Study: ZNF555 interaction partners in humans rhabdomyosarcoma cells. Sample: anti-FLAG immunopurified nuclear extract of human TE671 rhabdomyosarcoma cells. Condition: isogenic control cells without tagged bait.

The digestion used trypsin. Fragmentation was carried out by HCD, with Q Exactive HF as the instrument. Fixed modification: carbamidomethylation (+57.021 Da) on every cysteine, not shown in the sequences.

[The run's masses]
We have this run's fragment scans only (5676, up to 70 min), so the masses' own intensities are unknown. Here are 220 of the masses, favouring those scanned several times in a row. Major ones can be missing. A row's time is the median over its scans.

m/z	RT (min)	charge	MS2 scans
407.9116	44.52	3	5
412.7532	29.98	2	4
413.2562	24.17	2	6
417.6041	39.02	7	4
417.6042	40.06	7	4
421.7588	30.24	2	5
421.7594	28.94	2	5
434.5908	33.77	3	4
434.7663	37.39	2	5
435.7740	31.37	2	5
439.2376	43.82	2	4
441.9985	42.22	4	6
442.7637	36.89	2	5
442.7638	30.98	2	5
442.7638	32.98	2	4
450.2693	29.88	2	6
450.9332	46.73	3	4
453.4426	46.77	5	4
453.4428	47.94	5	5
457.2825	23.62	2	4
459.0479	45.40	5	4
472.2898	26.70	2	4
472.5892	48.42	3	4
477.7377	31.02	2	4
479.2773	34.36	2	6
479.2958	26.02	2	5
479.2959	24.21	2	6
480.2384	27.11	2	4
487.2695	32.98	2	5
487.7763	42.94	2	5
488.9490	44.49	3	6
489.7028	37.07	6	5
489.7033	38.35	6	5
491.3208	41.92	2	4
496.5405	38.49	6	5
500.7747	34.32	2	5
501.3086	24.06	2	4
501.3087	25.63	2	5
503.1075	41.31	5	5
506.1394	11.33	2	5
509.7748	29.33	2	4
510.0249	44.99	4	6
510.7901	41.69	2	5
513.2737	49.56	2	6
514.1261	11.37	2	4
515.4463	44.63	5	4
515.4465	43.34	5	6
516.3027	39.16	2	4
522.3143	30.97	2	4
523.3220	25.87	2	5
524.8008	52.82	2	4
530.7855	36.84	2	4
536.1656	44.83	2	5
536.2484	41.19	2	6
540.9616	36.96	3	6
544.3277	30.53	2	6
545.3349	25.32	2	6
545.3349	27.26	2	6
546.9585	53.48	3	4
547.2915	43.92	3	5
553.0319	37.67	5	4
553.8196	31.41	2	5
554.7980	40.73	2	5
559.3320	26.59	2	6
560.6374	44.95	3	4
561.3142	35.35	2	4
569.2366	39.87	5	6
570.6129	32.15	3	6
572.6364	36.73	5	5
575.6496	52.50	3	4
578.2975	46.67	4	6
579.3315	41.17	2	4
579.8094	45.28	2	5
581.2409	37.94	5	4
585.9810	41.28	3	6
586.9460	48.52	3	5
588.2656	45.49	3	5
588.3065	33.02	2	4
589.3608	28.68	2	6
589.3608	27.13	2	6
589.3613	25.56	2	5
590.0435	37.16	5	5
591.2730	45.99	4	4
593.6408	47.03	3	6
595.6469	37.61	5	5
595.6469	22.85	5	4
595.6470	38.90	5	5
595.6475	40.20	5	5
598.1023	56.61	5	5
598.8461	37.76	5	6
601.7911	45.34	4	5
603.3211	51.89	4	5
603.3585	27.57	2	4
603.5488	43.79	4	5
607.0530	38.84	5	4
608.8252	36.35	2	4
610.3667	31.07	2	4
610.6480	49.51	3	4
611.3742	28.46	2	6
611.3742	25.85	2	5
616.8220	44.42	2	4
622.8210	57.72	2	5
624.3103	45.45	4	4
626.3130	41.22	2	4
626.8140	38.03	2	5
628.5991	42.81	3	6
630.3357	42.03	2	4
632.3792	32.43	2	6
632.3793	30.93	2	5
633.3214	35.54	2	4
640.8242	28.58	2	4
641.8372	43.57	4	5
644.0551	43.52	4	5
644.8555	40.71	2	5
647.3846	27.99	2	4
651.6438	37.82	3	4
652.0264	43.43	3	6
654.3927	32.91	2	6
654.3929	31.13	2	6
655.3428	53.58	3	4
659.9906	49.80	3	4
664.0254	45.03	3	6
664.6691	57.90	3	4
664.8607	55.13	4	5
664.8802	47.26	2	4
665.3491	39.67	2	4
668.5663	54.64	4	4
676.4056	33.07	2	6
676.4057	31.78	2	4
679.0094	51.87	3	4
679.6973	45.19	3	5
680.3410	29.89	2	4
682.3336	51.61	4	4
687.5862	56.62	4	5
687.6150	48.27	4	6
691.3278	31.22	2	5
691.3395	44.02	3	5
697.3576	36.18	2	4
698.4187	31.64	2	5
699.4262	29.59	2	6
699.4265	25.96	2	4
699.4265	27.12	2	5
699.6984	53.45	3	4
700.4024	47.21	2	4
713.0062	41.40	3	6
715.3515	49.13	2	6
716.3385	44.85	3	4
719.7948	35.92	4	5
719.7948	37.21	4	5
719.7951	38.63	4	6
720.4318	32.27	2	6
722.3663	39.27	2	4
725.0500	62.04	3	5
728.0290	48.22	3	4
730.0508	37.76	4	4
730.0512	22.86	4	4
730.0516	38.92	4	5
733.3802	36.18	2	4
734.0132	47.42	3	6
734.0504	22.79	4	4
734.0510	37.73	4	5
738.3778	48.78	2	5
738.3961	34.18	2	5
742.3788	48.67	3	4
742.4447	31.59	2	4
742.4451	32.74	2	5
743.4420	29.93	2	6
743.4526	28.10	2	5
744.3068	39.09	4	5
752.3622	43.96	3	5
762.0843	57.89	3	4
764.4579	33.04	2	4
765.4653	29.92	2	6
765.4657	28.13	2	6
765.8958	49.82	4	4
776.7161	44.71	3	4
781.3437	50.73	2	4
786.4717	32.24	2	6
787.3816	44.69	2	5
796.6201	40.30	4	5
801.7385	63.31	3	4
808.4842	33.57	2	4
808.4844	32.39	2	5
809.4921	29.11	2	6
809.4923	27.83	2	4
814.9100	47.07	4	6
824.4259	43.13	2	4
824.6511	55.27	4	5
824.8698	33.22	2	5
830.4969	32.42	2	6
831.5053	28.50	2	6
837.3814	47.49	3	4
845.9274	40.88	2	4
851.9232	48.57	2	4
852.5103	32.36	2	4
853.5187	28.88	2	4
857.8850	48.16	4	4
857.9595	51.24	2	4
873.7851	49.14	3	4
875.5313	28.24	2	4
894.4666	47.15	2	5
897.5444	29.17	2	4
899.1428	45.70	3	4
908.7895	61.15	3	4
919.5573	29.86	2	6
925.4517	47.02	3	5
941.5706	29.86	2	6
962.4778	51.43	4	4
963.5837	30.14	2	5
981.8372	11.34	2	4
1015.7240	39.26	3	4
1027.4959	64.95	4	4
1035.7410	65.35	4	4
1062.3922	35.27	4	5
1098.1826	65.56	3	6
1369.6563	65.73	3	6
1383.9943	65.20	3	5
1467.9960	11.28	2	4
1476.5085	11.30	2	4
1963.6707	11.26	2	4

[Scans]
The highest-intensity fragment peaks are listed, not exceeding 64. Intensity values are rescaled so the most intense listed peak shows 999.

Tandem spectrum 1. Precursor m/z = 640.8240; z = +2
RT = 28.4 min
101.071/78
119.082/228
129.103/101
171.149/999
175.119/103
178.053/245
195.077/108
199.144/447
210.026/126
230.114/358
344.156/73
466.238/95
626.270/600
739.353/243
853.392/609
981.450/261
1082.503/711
Fragment annotation: 175.119 y1 +R | 466.238 y3 +QY | 626.270 y4 +C | 739.353 y5 +I | 853.392 y6 +N | 981.450 y7 +Q | 1082.503 y8 +T | 199.144 b2 +VV | 171.149 a2 | 230.114 int. TQ | 344.156 int. TQN | 101.071 immonium Q
Suggested sequence: VVTQNICQYR (confidence 99%)

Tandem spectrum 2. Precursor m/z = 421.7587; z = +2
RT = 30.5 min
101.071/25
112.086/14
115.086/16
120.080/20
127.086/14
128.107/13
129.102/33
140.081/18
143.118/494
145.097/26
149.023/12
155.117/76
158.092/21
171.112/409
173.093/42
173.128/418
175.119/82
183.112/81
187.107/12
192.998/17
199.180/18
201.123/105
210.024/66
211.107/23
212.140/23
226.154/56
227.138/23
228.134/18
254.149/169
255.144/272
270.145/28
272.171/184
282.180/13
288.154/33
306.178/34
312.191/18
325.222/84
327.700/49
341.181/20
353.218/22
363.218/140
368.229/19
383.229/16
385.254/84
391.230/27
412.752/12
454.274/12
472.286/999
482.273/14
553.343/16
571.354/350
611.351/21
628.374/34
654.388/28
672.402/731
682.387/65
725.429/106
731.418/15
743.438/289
Fragment annotation: 175.119 y1 +R | 272.171 y2 +P | 385.254 y3 +L | 472.286 y4 +S | 672.402 y6 +TV | 743.438 y7 +A | 171.112 b2 +VA | 158.092 y1-NH3 | 255.144 y2-NH3 | 368.229 y3-NH3 | 454.274 y4-H2O | 228.134 y4-NH3(2+) | 654.388 y6-H2O | 327.700 y6-H2O(2+) | 725.429 y7-H2O | 363.218 y7-H2O(2+) | 254.149 b3-H2O | 353.218 b4-H2O | 143.118 a2 | 412.752 precursor-H2O(2+) | 145.097 int. AT-CO | 173.093 int. AT | 173.128 int. TV-CO | 183.112 int. TV-H2O | 187.107 int. VS | 201.123 int. TV | 270.145 int. TVS-H2O | 288.154 int. TVS | 112.086 immonium R-NH3
Suggested sequence: VATVSLPR (confidence 99%)

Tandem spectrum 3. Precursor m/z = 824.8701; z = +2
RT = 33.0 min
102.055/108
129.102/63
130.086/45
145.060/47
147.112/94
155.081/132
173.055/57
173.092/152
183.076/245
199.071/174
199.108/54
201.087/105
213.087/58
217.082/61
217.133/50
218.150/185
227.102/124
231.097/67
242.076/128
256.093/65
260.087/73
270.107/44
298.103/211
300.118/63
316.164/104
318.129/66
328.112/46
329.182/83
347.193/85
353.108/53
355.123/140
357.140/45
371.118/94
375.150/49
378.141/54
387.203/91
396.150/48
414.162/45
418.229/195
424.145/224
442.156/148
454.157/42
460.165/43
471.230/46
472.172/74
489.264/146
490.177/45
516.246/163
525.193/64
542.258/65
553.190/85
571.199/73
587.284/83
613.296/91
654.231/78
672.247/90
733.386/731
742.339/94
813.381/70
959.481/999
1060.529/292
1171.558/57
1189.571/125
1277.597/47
Fragment annotation: 147.112 y1 +K | 218.150 y2 +A | 347.193 y3 +E | 418.229 y4 +A | 489.264 y5 +A | 733.386 y7 +PF | 959.481 y9 +PE | 1060.529 y10 +T | 1189.571 y11 +E | 201.087 b2 +EA | 460.165 b5 +DGS | 129.102 y1-H2O | 130.086 y1-NH3 | 329.182 y3-H2O | 1171.558 y11-H2O | 183.076 b2-H2O | 298.103 b3-H2O | 355.123 b4-H2O | 442.156 b5-H2O | 571.199 b6-H2O | 672.247 b7-H2O | 102.055 a1 | 173.092 a2 | 145.060 int. GS | 173.055 int. DG | 199.071 int. SE-H2O | 199.108 int. TP | 213.087 int. ET-H2O | 217.082 int. SE | 227.102 int. PE | 231.097 int. ET | 242.076 int. DGS-H2O | 260.087 int. DGS | 300.118 int. SET-H2O | 316.164 int. PFA | 318.129 int. SET | 375.150 int. GSET | 387.203 int. PFAA | 516.246 int. PFAAE | 542.258 int. PEPFA | 587.284 int. PFAAEA | 613.296 int. PEPFAA
Suggested sequence: EADGSETPEPFAAEAK (confidence 99%)

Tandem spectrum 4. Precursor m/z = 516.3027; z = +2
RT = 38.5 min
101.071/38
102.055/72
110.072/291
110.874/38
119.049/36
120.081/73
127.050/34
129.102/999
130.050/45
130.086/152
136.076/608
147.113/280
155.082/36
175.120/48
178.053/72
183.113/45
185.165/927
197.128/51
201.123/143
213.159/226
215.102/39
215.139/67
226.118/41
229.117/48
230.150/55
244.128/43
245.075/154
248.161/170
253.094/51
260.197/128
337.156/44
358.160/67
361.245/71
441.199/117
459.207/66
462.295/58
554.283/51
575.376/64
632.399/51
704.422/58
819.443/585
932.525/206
Fragment annotation: 147.113 y1 +K | 248.161 y2 +T | 361.245 y3 +L | 462.295 y4 +T | 575.376 y5 +L | 704.422 y6 +E | 819.443 y7 +D | 932.525 y8 +L | 213.159 b2 +VL | 129.102 y1-H2O | 130.086 y1-NH3 | 230.150 y2-H2O | 185.165 a2 | 197.128 int. LT-H2O | 201.123 int. LD-CO | 215.139 int. LT | 229.117 int. LD | 245.075 int. DE | 358.160 int. LDE | 459.207 int. DELT | 102.055 immonium E
Suggested sequence: VLDELTLTK (confidence 99%)

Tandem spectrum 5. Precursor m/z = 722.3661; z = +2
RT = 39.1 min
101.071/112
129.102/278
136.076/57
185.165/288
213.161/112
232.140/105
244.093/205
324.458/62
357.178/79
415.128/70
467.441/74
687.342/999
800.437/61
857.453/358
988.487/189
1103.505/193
Fragment annotation: 232.140 y2 +GR | 687.342 y7 | 800.437 y8 +L | 857.453 y9 +G | 988.487 y10 +M | 1103.505 y11 +D | 213.161 b2 +VL | 185.165 a2 | 244.093 int. QD | 357.178 int. LQD | 101.071 immonium Q
Suggested sequence: VLQDMGLPTGAEGR (confidence 99%)

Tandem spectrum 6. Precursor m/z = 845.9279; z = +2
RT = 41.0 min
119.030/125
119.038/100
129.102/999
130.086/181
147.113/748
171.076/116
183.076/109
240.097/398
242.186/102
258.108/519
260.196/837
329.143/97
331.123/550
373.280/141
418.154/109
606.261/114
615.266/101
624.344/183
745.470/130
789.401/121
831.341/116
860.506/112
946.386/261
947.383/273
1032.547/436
Fragment annotation: 147.113 y1 +K | 260.196 y2 +L | 373.280 y3 +I | 860.506 y8 | 1032.547 y10 +GD | 624.344 y12(2+) +SK | 789.401 y16(2+) | 258.108 b3 +(+42.01)-ASG | 329.143 b4 +A | 831.341 b9 | 129.102 y1-H2O | 130.086 y1-NH3 | 242.186 y2-H2O | 183.076 b2-H2O | 240.097 b3-H2O | 615.266 b13-H2O(2+) | 331.123 int. SGAD
Suggested sequence: (+42.01)-ASGADSKGDDLSTAILK (confidence 99%)

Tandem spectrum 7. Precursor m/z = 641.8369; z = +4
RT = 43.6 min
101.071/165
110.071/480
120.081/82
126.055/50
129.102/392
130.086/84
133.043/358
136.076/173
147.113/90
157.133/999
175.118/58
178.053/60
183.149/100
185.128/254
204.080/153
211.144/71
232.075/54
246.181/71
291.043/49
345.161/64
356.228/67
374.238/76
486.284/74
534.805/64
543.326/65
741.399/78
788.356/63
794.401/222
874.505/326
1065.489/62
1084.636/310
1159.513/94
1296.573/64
Fragment annotation: 147.113 y1 +K | 246.181 y2 +V | 374.238 y3 +Q | 874.505 y8 | 1084.636 y10 +PL | 185.128 b2 +AL | 345.161 b3 +C | 129.102 y1-H2O | 130.086 y1-NH3 | 356.228 y3-H2O | 157.133 a2 | 183.149 int. PL-CO | 204.080 int. CA-CO | 211.144 int. PL | 232.075 int. CA | 101.071 immonium Q | 110.071 immonium H | 133.043 immonium C(cam)
Suggested sequence: ALCAEADRLQQSHPLSATQIQVK (confidence 90%)

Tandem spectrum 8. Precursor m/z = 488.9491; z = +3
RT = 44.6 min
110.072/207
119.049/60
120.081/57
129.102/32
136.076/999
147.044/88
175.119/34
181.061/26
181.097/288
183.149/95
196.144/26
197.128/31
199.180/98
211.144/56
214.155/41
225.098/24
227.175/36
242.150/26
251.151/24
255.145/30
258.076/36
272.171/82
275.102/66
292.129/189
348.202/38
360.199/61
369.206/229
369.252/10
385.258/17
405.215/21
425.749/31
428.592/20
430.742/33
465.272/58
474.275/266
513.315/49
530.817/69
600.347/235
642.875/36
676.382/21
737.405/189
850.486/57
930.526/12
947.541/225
Fragment annotation: 175.119 y1 +R | 272.171 y2 +P | 385.258 y3 +I | 513.315 y4 +Q | 600.347 y5 +S | 737.405 y6 +H | 369.206 y6(2+) | 850.486 y7 +L | 425.749 y7(2+) | 947.541 y8 +P | 474.275 y8(2+) | 530.817 y9(2+) +L | 292.129 b2 +YQ | 405.215 b3 +I | 255.145 y2-NH3 | 360.199 y6-H2O(2+) | 465.272 y8-H2O(2+) | 642.875 y11-NH3(2+) | 275.102 b2-NH3 | 183.149 int. LP-CO | 199.180 int. IL-CO | 211.144 int. LP | 214.155 int. QI-CO | 225.098 int. HS | 227.175 int. IL | 242.150 int. QI | 251.151 int. LH | 348.202 int. PLH | 676.382 int. PLHSQI | 110.072 immonium H | 136.076 immonium Y
Suggested sequence: YQILPLHSQIPR (confidence 99%)

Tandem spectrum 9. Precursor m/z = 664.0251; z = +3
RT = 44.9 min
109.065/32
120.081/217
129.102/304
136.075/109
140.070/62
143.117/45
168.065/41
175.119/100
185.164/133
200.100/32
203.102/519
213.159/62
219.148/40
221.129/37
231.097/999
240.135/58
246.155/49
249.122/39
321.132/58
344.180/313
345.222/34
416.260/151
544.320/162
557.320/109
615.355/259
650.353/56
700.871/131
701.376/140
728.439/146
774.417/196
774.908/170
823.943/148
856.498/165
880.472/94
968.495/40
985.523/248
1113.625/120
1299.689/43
Fragment annotation: 175.119 y1 +R | 246.155 y2 +A | 345.222 y3 +V | 416.260 y4 +A | 544.320 y5 +Q | 615.355 y6 +A | 728.439 y7 +L | 856.498 y8 +Q | 1113.625 y10 +KE | 557.320 y10(2+) | 1299.689 y12 +GE | 650.353 y12(2+) | 700.871 y13(2+) +T | 774.417 y14(2+) +F | 823.943 y15(2+) +V | 231.097 b2 +TE | 344.180 b3 +I | 203.102 a2 | 185.164 int. IV-CO | 200.100 int. AQ | 213.159 int. IV | 221.129 int. FT-CO | 249.122 int. FT | 120.081 immonium F | 701.376 y13(2+) isotope
Suggested sequence: TEIVFTGEKEQLAQAVAR (confidence 99%)

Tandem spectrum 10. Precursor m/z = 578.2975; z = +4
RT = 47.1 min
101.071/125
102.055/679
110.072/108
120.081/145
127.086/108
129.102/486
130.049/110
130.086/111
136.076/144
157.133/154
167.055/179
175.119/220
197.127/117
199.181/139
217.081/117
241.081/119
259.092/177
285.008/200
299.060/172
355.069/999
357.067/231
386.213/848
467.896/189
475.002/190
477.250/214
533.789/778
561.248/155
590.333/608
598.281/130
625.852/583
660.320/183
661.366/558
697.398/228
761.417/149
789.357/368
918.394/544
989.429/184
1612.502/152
Fragment annotation: 175.119 y1 +R | 386.213 y3 +NP | 477.250 y8(2+) | 533.789 y9(2+) +I | 590.333 y10(2+) +I | 625.852 y11(2+) +A | 661.366 y12(2+) +A | 761.417 y14(2+) +EA | 561.248 b5 | 660.320 b6 +V | 789.357 b7 +E | 918.394 b8 +E | 989.429 b9 +A | 217.081 int. SE | 241.081 int. EE-H2O | 259.092 int. EE | 101.071 immonium Q | 102.055 immonium E
Suggested sequence: KSESEVEEAAAIIAQRPDNPR (confidence 99%)

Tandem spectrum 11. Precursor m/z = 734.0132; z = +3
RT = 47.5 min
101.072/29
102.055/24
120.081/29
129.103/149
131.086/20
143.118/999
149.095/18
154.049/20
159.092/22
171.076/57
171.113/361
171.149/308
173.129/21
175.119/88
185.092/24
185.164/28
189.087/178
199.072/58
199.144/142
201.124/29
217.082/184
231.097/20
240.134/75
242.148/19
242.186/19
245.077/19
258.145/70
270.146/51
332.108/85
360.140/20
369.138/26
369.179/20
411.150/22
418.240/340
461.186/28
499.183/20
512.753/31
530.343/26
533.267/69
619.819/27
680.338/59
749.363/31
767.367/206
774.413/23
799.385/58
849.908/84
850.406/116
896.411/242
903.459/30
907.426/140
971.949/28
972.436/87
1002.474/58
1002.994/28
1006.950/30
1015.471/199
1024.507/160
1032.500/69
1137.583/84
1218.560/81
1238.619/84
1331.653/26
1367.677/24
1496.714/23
Fragment annotation: 175.119 y1 +R | 418.240 y4 +GSV | 533.267 y5 +D | 680.338 y6 +F | 767.367 y7 +S | 896.411 y8 +E | 1024.507 y9 +K | 512.753 y9(2+) | 1137.583 y10 +L | 1238.619 y11 +T | 619.819 y11(2+) | 1367.677 y12 +E | 1496.714 y13 +E | 799.385 y14(2+) +T | 849.908 y15(2+) +T | 907.426 y16(2+) +D | 971.949 y17(2+) +E | 1015.471 y18(2+) +S | 171.113 b2 +GL | 258.145 b3 +S | 749.363 y7-H2O | 1006.950 y18-NH3(2+) | 240.134 b3-H2O | 369.179 b4-H2O | 143.118 a2 | 173.129 int. LS-CO | 189.087 int. SE-CO | 199.072 int. SE-H2O | 201.124 int. LS | 217.082 int. SE | 231.097 int. TE | 242.186 int. LK | 245.077 int. ED | 332.108 int. SED | 360.140 int. TEE | 461.186 int. TTEE | 102.055 immonium E | 120.081 immonium F | 850.406 y15(2+) isotope
Suggested sequence: GLSEDTTEETLKESFDGSVR (confidence 99%)

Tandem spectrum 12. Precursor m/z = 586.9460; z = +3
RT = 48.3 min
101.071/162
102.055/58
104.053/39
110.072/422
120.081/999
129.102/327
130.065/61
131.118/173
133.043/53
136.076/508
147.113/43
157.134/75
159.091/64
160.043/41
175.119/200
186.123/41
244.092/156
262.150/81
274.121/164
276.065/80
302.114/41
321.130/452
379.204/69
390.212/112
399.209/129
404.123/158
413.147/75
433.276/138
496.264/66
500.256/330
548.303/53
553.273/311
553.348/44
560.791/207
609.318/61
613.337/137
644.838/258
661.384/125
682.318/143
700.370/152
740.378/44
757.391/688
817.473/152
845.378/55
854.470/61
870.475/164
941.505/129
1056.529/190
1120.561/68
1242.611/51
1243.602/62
Fragment annotation: 175.119 y1 +R | 262.150 y2 +S | 399.209 y3 +H | 500.256 y4 +T | 613.337 y5 +L | 700.370 y6 +S | 757.391 y7 +G | 379.204 y7(2+) | 870.475 y8 +L | 941.505 y9 +A | 1056.529 y10 +D | 1242.611 y11 +W | 274.121 b2 +IC | 404.123 int. CDQ | 101.071 immonium Q | 110.072 immonium H | 133.043 immonium C(cam) | 159.091 immonium W
Suggested sequence: ICDQWDALGSLTHSR (confidence 99%)

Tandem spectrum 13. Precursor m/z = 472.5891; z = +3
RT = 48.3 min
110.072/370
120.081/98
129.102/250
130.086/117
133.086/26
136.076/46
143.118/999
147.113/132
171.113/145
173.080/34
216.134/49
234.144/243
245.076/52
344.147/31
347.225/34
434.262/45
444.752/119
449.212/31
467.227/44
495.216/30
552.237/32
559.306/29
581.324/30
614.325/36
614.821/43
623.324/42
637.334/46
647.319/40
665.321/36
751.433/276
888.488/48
Fragment annotation: 147.113 y1 +K | 234.144 y2 +S | 347.225 y3 +L | 434.262 y4 +S | 581.324 y5 +F | 751.433 y7 +GL | 888.488 y8 +H | 444.752 y8(2+) | 623.324 y11(2+) +EDI | 171.113 b2 +AV | 665.321 b6 | 129.102 y1-H2O | 130.086 y1-NH3 | 216.134 y2-H2O | 614.325 y11-H2O(2+) | 614.821 y11-NH3(2+) | 647.319 b6-H2O | 143.118 a2 | 245.076 int. ED | 344.147 int. VED | 495.216 int. EDIH | 110.072 immonium H | 120.081 immonium F
Suggested sequence: AVEDIHGLFSLSK (confidence 99%)

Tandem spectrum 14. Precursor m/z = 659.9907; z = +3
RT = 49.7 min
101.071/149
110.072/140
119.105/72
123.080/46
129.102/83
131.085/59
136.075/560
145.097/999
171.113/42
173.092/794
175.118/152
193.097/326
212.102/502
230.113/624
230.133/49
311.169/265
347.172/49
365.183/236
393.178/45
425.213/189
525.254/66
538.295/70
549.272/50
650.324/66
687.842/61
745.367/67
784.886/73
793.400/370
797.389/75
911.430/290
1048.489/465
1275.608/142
Fragment annotation: 175.118 y1 +R | 549.272 y4 +TSW | 650.324 y5 +T | 797.389 y6 +F | 911.430 y7 +N | 1048.489 y8 +H | 1275.608 y10 +NI | 687.842 y11(2+) +V | 793.400 y13(2+) +PN | 173.092 b2 +TA | 230.113 b3 +G | 393.178 b4 +Y | 784.886 y13-NH3(2+) | 212.102 b3-H2O | 525.254 b10-H2O(2+) | 145.097 a2 | 365.183 a4 | 311.169 int. PNV | 425.213 int. PNVN | 538.295 int. PNVNI | 110.072 immonium H | 136.075 immonium Y
Suggested sequence: TAGYPNVNIHNFTTSWR (confidence 99%)

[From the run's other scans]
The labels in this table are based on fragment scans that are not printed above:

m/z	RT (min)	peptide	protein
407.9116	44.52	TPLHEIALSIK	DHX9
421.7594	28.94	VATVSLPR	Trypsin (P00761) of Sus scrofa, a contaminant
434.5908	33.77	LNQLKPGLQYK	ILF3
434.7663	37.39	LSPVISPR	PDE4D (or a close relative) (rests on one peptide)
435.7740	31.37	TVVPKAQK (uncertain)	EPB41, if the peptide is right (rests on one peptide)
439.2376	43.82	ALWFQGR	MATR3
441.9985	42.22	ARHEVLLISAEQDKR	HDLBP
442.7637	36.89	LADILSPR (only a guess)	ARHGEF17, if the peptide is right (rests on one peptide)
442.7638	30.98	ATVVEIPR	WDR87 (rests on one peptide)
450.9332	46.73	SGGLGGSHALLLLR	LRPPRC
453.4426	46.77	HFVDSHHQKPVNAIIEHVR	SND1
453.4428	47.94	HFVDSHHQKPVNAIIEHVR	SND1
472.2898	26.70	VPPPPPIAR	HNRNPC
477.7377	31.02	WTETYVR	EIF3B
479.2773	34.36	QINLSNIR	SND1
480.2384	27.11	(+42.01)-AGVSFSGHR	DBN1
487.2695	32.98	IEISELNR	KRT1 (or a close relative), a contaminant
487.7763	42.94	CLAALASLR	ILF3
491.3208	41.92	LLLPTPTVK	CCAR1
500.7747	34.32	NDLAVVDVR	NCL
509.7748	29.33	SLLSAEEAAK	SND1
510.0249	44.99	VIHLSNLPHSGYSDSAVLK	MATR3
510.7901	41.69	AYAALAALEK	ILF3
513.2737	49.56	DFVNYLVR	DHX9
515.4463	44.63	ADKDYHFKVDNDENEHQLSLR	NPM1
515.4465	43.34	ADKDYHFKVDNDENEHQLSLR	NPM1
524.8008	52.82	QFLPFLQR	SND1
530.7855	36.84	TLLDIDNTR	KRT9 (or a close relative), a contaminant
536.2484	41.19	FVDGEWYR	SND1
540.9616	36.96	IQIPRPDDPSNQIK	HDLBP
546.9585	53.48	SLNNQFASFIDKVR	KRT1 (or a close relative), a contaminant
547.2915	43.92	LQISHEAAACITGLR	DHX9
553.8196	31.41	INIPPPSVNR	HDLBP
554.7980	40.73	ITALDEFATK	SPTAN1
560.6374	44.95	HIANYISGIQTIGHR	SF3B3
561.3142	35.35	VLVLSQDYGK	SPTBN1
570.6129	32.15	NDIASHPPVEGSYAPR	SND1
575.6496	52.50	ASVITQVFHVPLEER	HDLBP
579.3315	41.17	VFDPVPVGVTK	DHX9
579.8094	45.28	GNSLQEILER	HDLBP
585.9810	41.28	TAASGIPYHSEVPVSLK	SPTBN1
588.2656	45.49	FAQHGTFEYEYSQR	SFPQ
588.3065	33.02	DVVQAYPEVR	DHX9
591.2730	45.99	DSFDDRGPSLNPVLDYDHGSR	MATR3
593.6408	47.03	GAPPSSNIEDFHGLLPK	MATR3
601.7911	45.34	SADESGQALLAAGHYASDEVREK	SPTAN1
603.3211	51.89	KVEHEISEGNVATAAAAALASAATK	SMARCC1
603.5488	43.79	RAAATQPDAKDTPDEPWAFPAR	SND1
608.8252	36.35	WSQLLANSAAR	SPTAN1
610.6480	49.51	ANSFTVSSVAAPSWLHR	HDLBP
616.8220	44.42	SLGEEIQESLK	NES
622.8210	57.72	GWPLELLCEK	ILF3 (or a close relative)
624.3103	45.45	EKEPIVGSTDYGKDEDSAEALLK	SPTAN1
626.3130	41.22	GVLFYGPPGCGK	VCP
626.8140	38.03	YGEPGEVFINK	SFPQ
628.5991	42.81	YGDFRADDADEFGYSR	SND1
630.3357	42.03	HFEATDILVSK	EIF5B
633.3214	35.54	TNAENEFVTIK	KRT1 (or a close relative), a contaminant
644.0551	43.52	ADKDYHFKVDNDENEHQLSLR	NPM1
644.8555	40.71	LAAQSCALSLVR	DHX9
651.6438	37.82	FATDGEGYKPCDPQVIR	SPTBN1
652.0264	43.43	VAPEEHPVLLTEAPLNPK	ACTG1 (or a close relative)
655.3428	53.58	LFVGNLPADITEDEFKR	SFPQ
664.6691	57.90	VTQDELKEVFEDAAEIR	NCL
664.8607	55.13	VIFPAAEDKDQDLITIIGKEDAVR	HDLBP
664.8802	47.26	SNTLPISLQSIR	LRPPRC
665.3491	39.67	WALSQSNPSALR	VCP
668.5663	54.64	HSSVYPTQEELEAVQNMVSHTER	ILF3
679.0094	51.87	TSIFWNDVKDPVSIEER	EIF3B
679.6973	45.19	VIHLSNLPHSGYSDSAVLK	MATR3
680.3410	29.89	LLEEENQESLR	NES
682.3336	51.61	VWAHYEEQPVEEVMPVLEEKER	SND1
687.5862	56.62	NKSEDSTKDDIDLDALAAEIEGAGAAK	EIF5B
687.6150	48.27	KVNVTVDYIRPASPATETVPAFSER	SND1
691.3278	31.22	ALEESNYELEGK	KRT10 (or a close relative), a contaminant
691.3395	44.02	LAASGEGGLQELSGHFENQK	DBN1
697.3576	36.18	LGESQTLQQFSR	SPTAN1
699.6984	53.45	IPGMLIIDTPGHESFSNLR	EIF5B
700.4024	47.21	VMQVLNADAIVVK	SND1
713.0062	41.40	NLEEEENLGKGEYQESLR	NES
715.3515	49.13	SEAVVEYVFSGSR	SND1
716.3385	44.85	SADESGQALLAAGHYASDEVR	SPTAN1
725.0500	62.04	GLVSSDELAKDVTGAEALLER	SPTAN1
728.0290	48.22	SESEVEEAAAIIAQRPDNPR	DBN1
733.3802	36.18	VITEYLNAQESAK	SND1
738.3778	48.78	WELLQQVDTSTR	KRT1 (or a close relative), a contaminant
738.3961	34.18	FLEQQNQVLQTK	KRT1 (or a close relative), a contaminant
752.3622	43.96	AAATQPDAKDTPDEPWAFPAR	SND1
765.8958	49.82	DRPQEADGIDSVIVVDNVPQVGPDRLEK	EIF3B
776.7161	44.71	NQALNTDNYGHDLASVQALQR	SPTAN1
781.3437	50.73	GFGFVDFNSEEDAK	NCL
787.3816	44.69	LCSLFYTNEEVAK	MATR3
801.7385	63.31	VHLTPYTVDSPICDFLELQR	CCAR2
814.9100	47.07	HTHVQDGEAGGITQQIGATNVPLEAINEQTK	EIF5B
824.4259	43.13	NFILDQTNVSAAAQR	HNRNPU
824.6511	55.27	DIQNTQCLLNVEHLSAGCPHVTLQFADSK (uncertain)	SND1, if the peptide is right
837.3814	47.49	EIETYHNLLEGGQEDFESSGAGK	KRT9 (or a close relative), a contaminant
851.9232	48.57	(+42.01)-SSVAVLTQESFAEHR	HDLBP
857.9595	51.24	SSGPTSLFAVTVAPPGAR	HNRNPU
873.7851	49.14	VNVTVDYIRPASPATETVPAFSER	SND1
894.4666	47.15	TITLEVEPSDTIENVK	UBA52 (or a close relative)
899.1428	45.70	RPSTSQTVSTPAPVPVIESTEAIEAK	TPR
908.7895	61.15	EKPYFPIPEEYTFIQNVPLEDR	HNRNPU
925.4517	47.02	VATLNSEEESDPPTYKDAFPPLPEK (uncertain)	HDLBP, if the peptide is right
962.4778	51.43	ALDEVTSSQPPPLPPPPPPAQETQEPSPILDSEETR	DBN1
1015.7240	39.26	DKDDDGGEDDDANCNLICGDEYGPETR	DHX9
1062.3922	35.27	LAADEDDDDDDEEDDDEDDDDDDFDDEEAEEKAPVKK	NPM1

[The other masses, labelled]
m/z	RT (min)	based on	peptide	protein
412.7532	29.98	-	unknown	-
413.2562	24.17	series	likely a PEG-type polymer or detergent, in a series 44.026 Da apart in neutral mass	-
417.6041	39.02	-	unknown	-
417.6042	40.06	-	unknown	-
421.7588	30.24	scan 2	VATVSLPR	Trypsin (P00761) of Sus scrofa, a contaminant
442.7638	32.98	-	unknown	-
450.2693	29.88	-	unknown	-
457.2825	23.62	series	likely a PEG-type polymer or detergent, in a series 44.026 Da apart in neutral mass	-
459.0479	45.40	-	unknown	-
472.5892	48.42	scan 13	AVEDIHGLFSLSK	EIF3A
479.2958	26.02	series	likely a PEG-type polymer or detergent, in a series 44.026 Da apart in neutral mass	-
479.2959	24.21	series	likely a PEG-type polymer or detergent, in a series 44.026 Da apart in neutral mass	-
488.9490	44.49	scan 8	YQILPLHSQIPR	DHX9
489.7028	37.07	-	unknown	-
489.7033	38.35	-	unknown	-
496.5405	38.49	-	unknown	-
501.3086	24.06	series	likely a PEG-type polymer or detergent, in a series 44.026 Da apart in neutral mass	-
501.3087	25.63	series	likely a PEG-type polymer or detergent, in a series 44.026 Da apart in neutral mass	-
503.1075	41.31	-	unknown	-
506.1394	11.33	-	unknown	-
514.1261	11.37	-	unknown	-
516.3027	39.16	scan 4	VLDELTLTK	KRT10 (or a close relative), a contaminant
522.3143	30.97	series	likely a PEG-type polymer or detergent, in a series 44.026 Da apart in neutral mass	-
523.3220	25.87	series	likely a PEG-type polymer or detergent, in a series 44.026 Da apart in neutral mass	-
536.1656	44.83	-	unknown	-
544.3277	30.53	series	likely a PEG-type polymer or detergent, in a series 44.026 Da apart in neutral mass	-
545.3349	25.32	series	likely a PEG-type polymer or detergent, in a series 44.026 Da apart in neutral mass	-
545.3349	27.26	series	likely a PEG-type polymer or detergent, in a series 44.026 Da apart in neutral mass	-
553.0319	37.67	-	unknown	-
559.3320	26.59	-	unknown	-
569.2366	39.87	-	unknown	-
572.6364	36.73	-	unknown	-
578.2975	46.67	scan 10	KSESEVEEAAAIIAQRPDNPR	DBN1
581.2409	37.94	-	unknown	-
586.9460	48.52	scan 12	ICDQWDALGSLTHSR	ACTN4
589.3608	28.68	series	likely a PEG-type polymer or detergent, in a series 44.026 Da apart in neutral mass	-
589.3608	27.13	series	likely a PEG-type polymer or detergent, in a series 44.026 Da apart in neutral mass	-
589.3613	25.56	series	likely a PEG-type polymer or detergent, in a series 44.026 Da apart in neutral mass	-
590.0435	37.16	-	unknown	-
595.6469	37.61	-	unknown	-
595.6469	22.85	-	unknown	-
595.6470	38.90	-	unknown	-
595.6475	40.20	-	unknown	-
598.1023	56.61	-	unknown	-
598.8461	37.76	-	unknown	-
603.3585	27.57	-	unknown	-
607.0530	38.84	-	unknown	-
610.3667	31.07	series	likely a PEG-type polymer or detergent, in a series 44.026 Da apart in neutral mass	-
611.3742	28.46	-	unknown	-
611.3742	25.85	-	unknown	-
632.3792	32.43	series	likely a PEG-type polymer or detergent, in a series 44.026 Da apart in neutral mass	-
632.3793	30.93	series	likely a PEG-type polymer or detergent, in a series 44.026 Da apart in neutral mass	-
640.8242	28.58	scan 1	VVTQNICQYR	CCAR2
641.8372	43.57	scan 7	ALCAEADRLQQSHPLSATQIQVK	SPTAN1
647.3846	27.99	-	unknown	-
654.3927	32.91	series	likely a PEG-type polymer or detergent, in a series 44.026 Da apart in neutral mass	-
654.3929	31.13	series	likely a PEG-type polymer or detergent, in a series 44.026 Da apart in neutral mass	-
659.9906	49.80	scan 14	TAGYPNVNIHNFTTSWR	SPTBN1
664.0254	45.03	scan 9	TEIVFTGEKEQLAQAVAR	HDLBP
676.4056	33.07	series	likely a PEG-type polymer or detergent, in a series 44.026 Da apart in neutral mass	-
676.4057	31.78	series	likely a PEG-type polymer or detergent, in a series 44.026 Da apart in neutral mass	-
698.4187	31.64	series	likely a PEG-type polymer or detergent, in a series 44.026 Da apart in neutral mass	-
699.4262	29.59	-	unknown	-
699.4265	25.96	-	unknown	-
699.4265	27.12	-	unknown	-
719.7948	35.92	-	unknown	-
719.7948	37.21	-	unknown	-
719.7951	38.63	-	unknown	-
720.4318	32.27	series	likely a PEG-type polymer or detergent, in a series 44.026 Da apart in neutral mass	-
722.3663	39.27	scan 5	VLQDMGLPTGAEGR	ILF3
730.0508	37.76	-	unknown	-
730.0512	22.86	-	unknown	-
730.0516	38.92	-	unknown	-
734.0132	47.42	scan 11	GLSEDTTEETLKESFDGSVR	NCL
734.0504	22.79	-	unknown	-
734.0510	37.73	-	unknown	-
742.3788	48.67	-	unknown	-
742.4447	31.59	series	likely a PEG-type polymer or detergent, in a series 44.026 Da apart in neutral mass	-
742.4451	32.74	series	likely a PEG-type polymer or detergent, in a series 44.026 Da apart in neutral mass	-
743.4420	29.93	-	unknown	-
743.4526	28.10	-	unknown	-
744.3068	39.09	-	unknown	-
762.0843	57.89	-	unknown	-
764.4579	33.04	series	likely a PEG-type polymer or detergent, in a series 44.026 Da apart in neutral mass	-
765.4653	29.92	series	likely a PEG-type polymer or detergent, in a series 44.026 Da apart in neutral mass	-
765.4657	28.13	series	likely a PEG-type polymer or detergent, in a series 44.026 Da apart in neutral mass	-
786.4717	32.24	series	likely a PEG-type polymer or detergent, in a series 44.026 Da apart in neutral mass	-
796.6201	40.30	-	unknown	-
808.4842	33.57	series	likely a PEG-type polymer or detergent, in a series 44.026 Da apart in neutral mass	-
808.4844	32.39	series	likely a PEG-type polymer or detergent, in a series 44.026 Da apart in neutral mass	-
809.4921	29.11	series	likely a PEG-type polymer or detergent, in a series 44.026 Da apart in neutral mass	-
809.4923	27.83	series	likely a PEG-type polymer or detergent, in a series 44.026 Da apart in neutral mass	-
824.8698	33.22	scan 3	EADGSETPEPFAAEAK	SND1
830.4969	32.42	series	likely a PEG-type polymer or detergent, in a series 44.026 Da apart in neutral mass	-
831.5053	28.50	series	likely a PEG-type polymer or detergent, in a series 44.026 Da apart in neutral mass	-
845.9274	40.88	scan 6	(+42.01)-ASGADSKGDDLSTAILK	VCP
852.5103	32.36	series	likely a PEG-type polymer or detergent, in a series 44.026 Da apart in neutral mass	-
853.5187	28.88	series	likely a PEG-type polymer or detergent, in a series 44.026 Da apart in neutral mass	-
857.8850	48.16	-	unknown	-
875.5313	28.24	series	likely a PEG-type polymer or detergent, in a series 44.026 Da apart in neutral mass	-
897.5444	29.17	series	likely a PEG-type polymer or detergent, in a series 44.026 Da apart in neutral mass	-
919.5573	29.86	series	likely a PEG-type polymer or detergent, in a series 44.026 Da apart in neutral mass	-
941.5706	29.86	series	likely a PEG-type polymer or detergent, in a series 44.026 Da apart in neutral mass	-
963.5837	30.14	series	likely a PEG-type polymer or detergent, in a series 44.026 Da apart in neutral mass	-
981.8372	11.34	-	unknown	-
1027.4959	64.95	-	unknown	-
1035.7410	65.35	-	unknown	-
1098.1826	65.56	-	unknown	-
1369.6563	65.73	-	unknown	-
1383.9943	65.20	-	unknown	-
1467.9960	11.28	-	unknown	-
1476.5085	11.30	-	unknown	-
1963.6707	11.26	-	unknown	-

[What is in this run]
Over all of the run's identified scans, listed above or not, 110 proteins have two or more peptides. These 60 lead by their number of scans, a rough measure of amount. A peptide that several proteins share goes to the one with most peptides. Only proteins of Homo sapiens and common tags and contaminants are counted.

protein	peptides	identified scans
Spectrin alpha chain, non-erythrocytic 1 (SPTAN1, Q13813)	86	177
Staphylococcal nuclease domain-containing protein 1 (SND1, Q7KZF4)	47	168
Spectrin beta chain, non-erythrocytic 1 (SPTBN1, Q01082)	63	133
ATP-dependent RNA helicase A (DHX9, Q08211)	44	112
Vigilin (HDLBP, Q00341)	37	106
Nestin (NES, P48681)	42	91
Eukaryotic translation initiation factor 5B (EIF5B, O60841)	37	76
Matrin-3 (MATR3, P43243)	25	73
Interleukin enhancer-binding factor 3 (ILF3, Q12906)	19	68
Eukaryotic translation initiation factor 3 subunit A (EIF3A, Q14152)	37	67
Nucleophosmin (NPM1, P06748)	12	63
Alpha-actinin-4 (ACTN4, O43707)	30	60
Splicing factor, proline- and glutamine-rich (SFPQ, P23246)	25	58
Drebrin (DBN1, Q16643)	22	56
Leucine-rich PPR motif-containing protein, mitochondrial (LRPPRC, P42704)	27	55
Structural maintenance of chromosomes protein 1A (SMC1A, Q14683)	34	54
Filamin-A (FLNA, P21333)	36	52
Keratin, type II cytoskeletal 1 (KRT1, P04264), a common contaminant	22	52
Structural maintenance of chromosomes protein 3 (SMC3, Q9UQE7)	34	49
Transitional endoplasmic reticulum ATPase (VCP, P55072)	21	48
Nucleoprotein TPR (TPR, P12270)	29	44
Nucleolin (NCL, P19338)	20	44
Splicing factor 3B subunit 3 (SF3B3, Q15393)	20	43
Eukaryotic translation initiation factor 3 subunit B (EIF3B, P55884)	15	43
Eukaryotic translation initiation factor 3 subunit C (EIF3C, Q99613)	25	39
Heterogeneous nuclear ribonucleoprotein U (HNRNPU, Q00839)	19	39
Keratin, type I cytoskeletal 9 (KRT9, P35527), a common contaminant	18	35
Cell cycle and apoptosis regulator protein 2 (CCAR2, Q8N163)	17	34
SWI/SNF complex subunit SMARCC1 (SMARCC1, Q92922)	15	32
Splicing factor 3B subunit 1 (SF3B1, O75533)	23	31
Keratin, type I cytoskeletal 10 (KRT10, P13645), a common contaminant	13	31
Cell division cycle and apoptosis regulator protein 1 (CCAR1, Q8IX12)	15	30
Poly [ADP-ribose] polymerase 1 (PARP1, P09874)	19	29
Ribosome-binding protein 1 (RRBP1, Q9P2E9)	22	28
Eukaryotic translation initiation factor 4 gamma 1 (EIF4G1, Q04637)	18	28
Serrate RNA effector molecule homolog (SRRT, Q9BXP5)	17	28
Clathrin heavy chain 1 (CLTC, Q00610)	18	24
SWI/SNF-related matrix-associated actin-dependent regulator of chromatin subfamily A member 4 (SMARCA4, P51532)	16	24
DNA (cytosine-5)-methyltransferase 1 (DNMT1, P26358)	15	17
Actin, cytoplasmic 2 (ACTG1, P63261) (or a close relative)	9	17
Trypsin (P00761, Sus scrofa), a common contaminant	3	16
Plectin (PLEC, Q15149)	15	15
Keratin, type II cytoskeletal 2 epidermal (KRT2, P35908), a common contaminant	11	15
17S U2 SnRNP complex component HTATSF1 (HTATSF1, O43719)	9	14
Scaffold attachment factor B1 (SAFB, Q15424)	8	12
Double-strand-break repair protein rad21 homolog (RAD21, O60216)	9	11
Splicing factor 3B subunit 2 (SF3B2, Q13435)	7	11
Protein IWS1 homolog (IWS1, Q96ST2)	5	11
Splicing factor 3A subunit 1 (SF3A1, Q15459)	9	10
Heterogeneous nuclear ribonucleoprotein M (HNRNPM, P52272)	8	10
Cohesin subunit SA-2 (STAG2, Q8N3U4)	7	10
Bromodomain-containing protein 4 (BRD4, O60885)	9	9
Myosin-10 (MYH10, P35580)	8	9
Sister chromatid cohesion protein PDS5 homolog B (PDS5B, Q9NTI5)	5	9
Ubiquitin-ribosomal protein eL40 fusion protein (UBA52, P62987) (or a close relative)	3	9
Hepatoma-derived growth factor-related protein 2 (HDGFL2, Q7Z4V5)	8	8
Microtubule-associated protein 4 (MAP4, P27816)	8	8
U5 small nuclear ribonucleoprotein 200 kDa helicase (SNRNP200, O75643)	8	8
Valine--tRNA ligase (VARS1, P26640)	8	8
ATP-dependent RNA helicase DDX42 (DDX42, Q86XP3)	6	8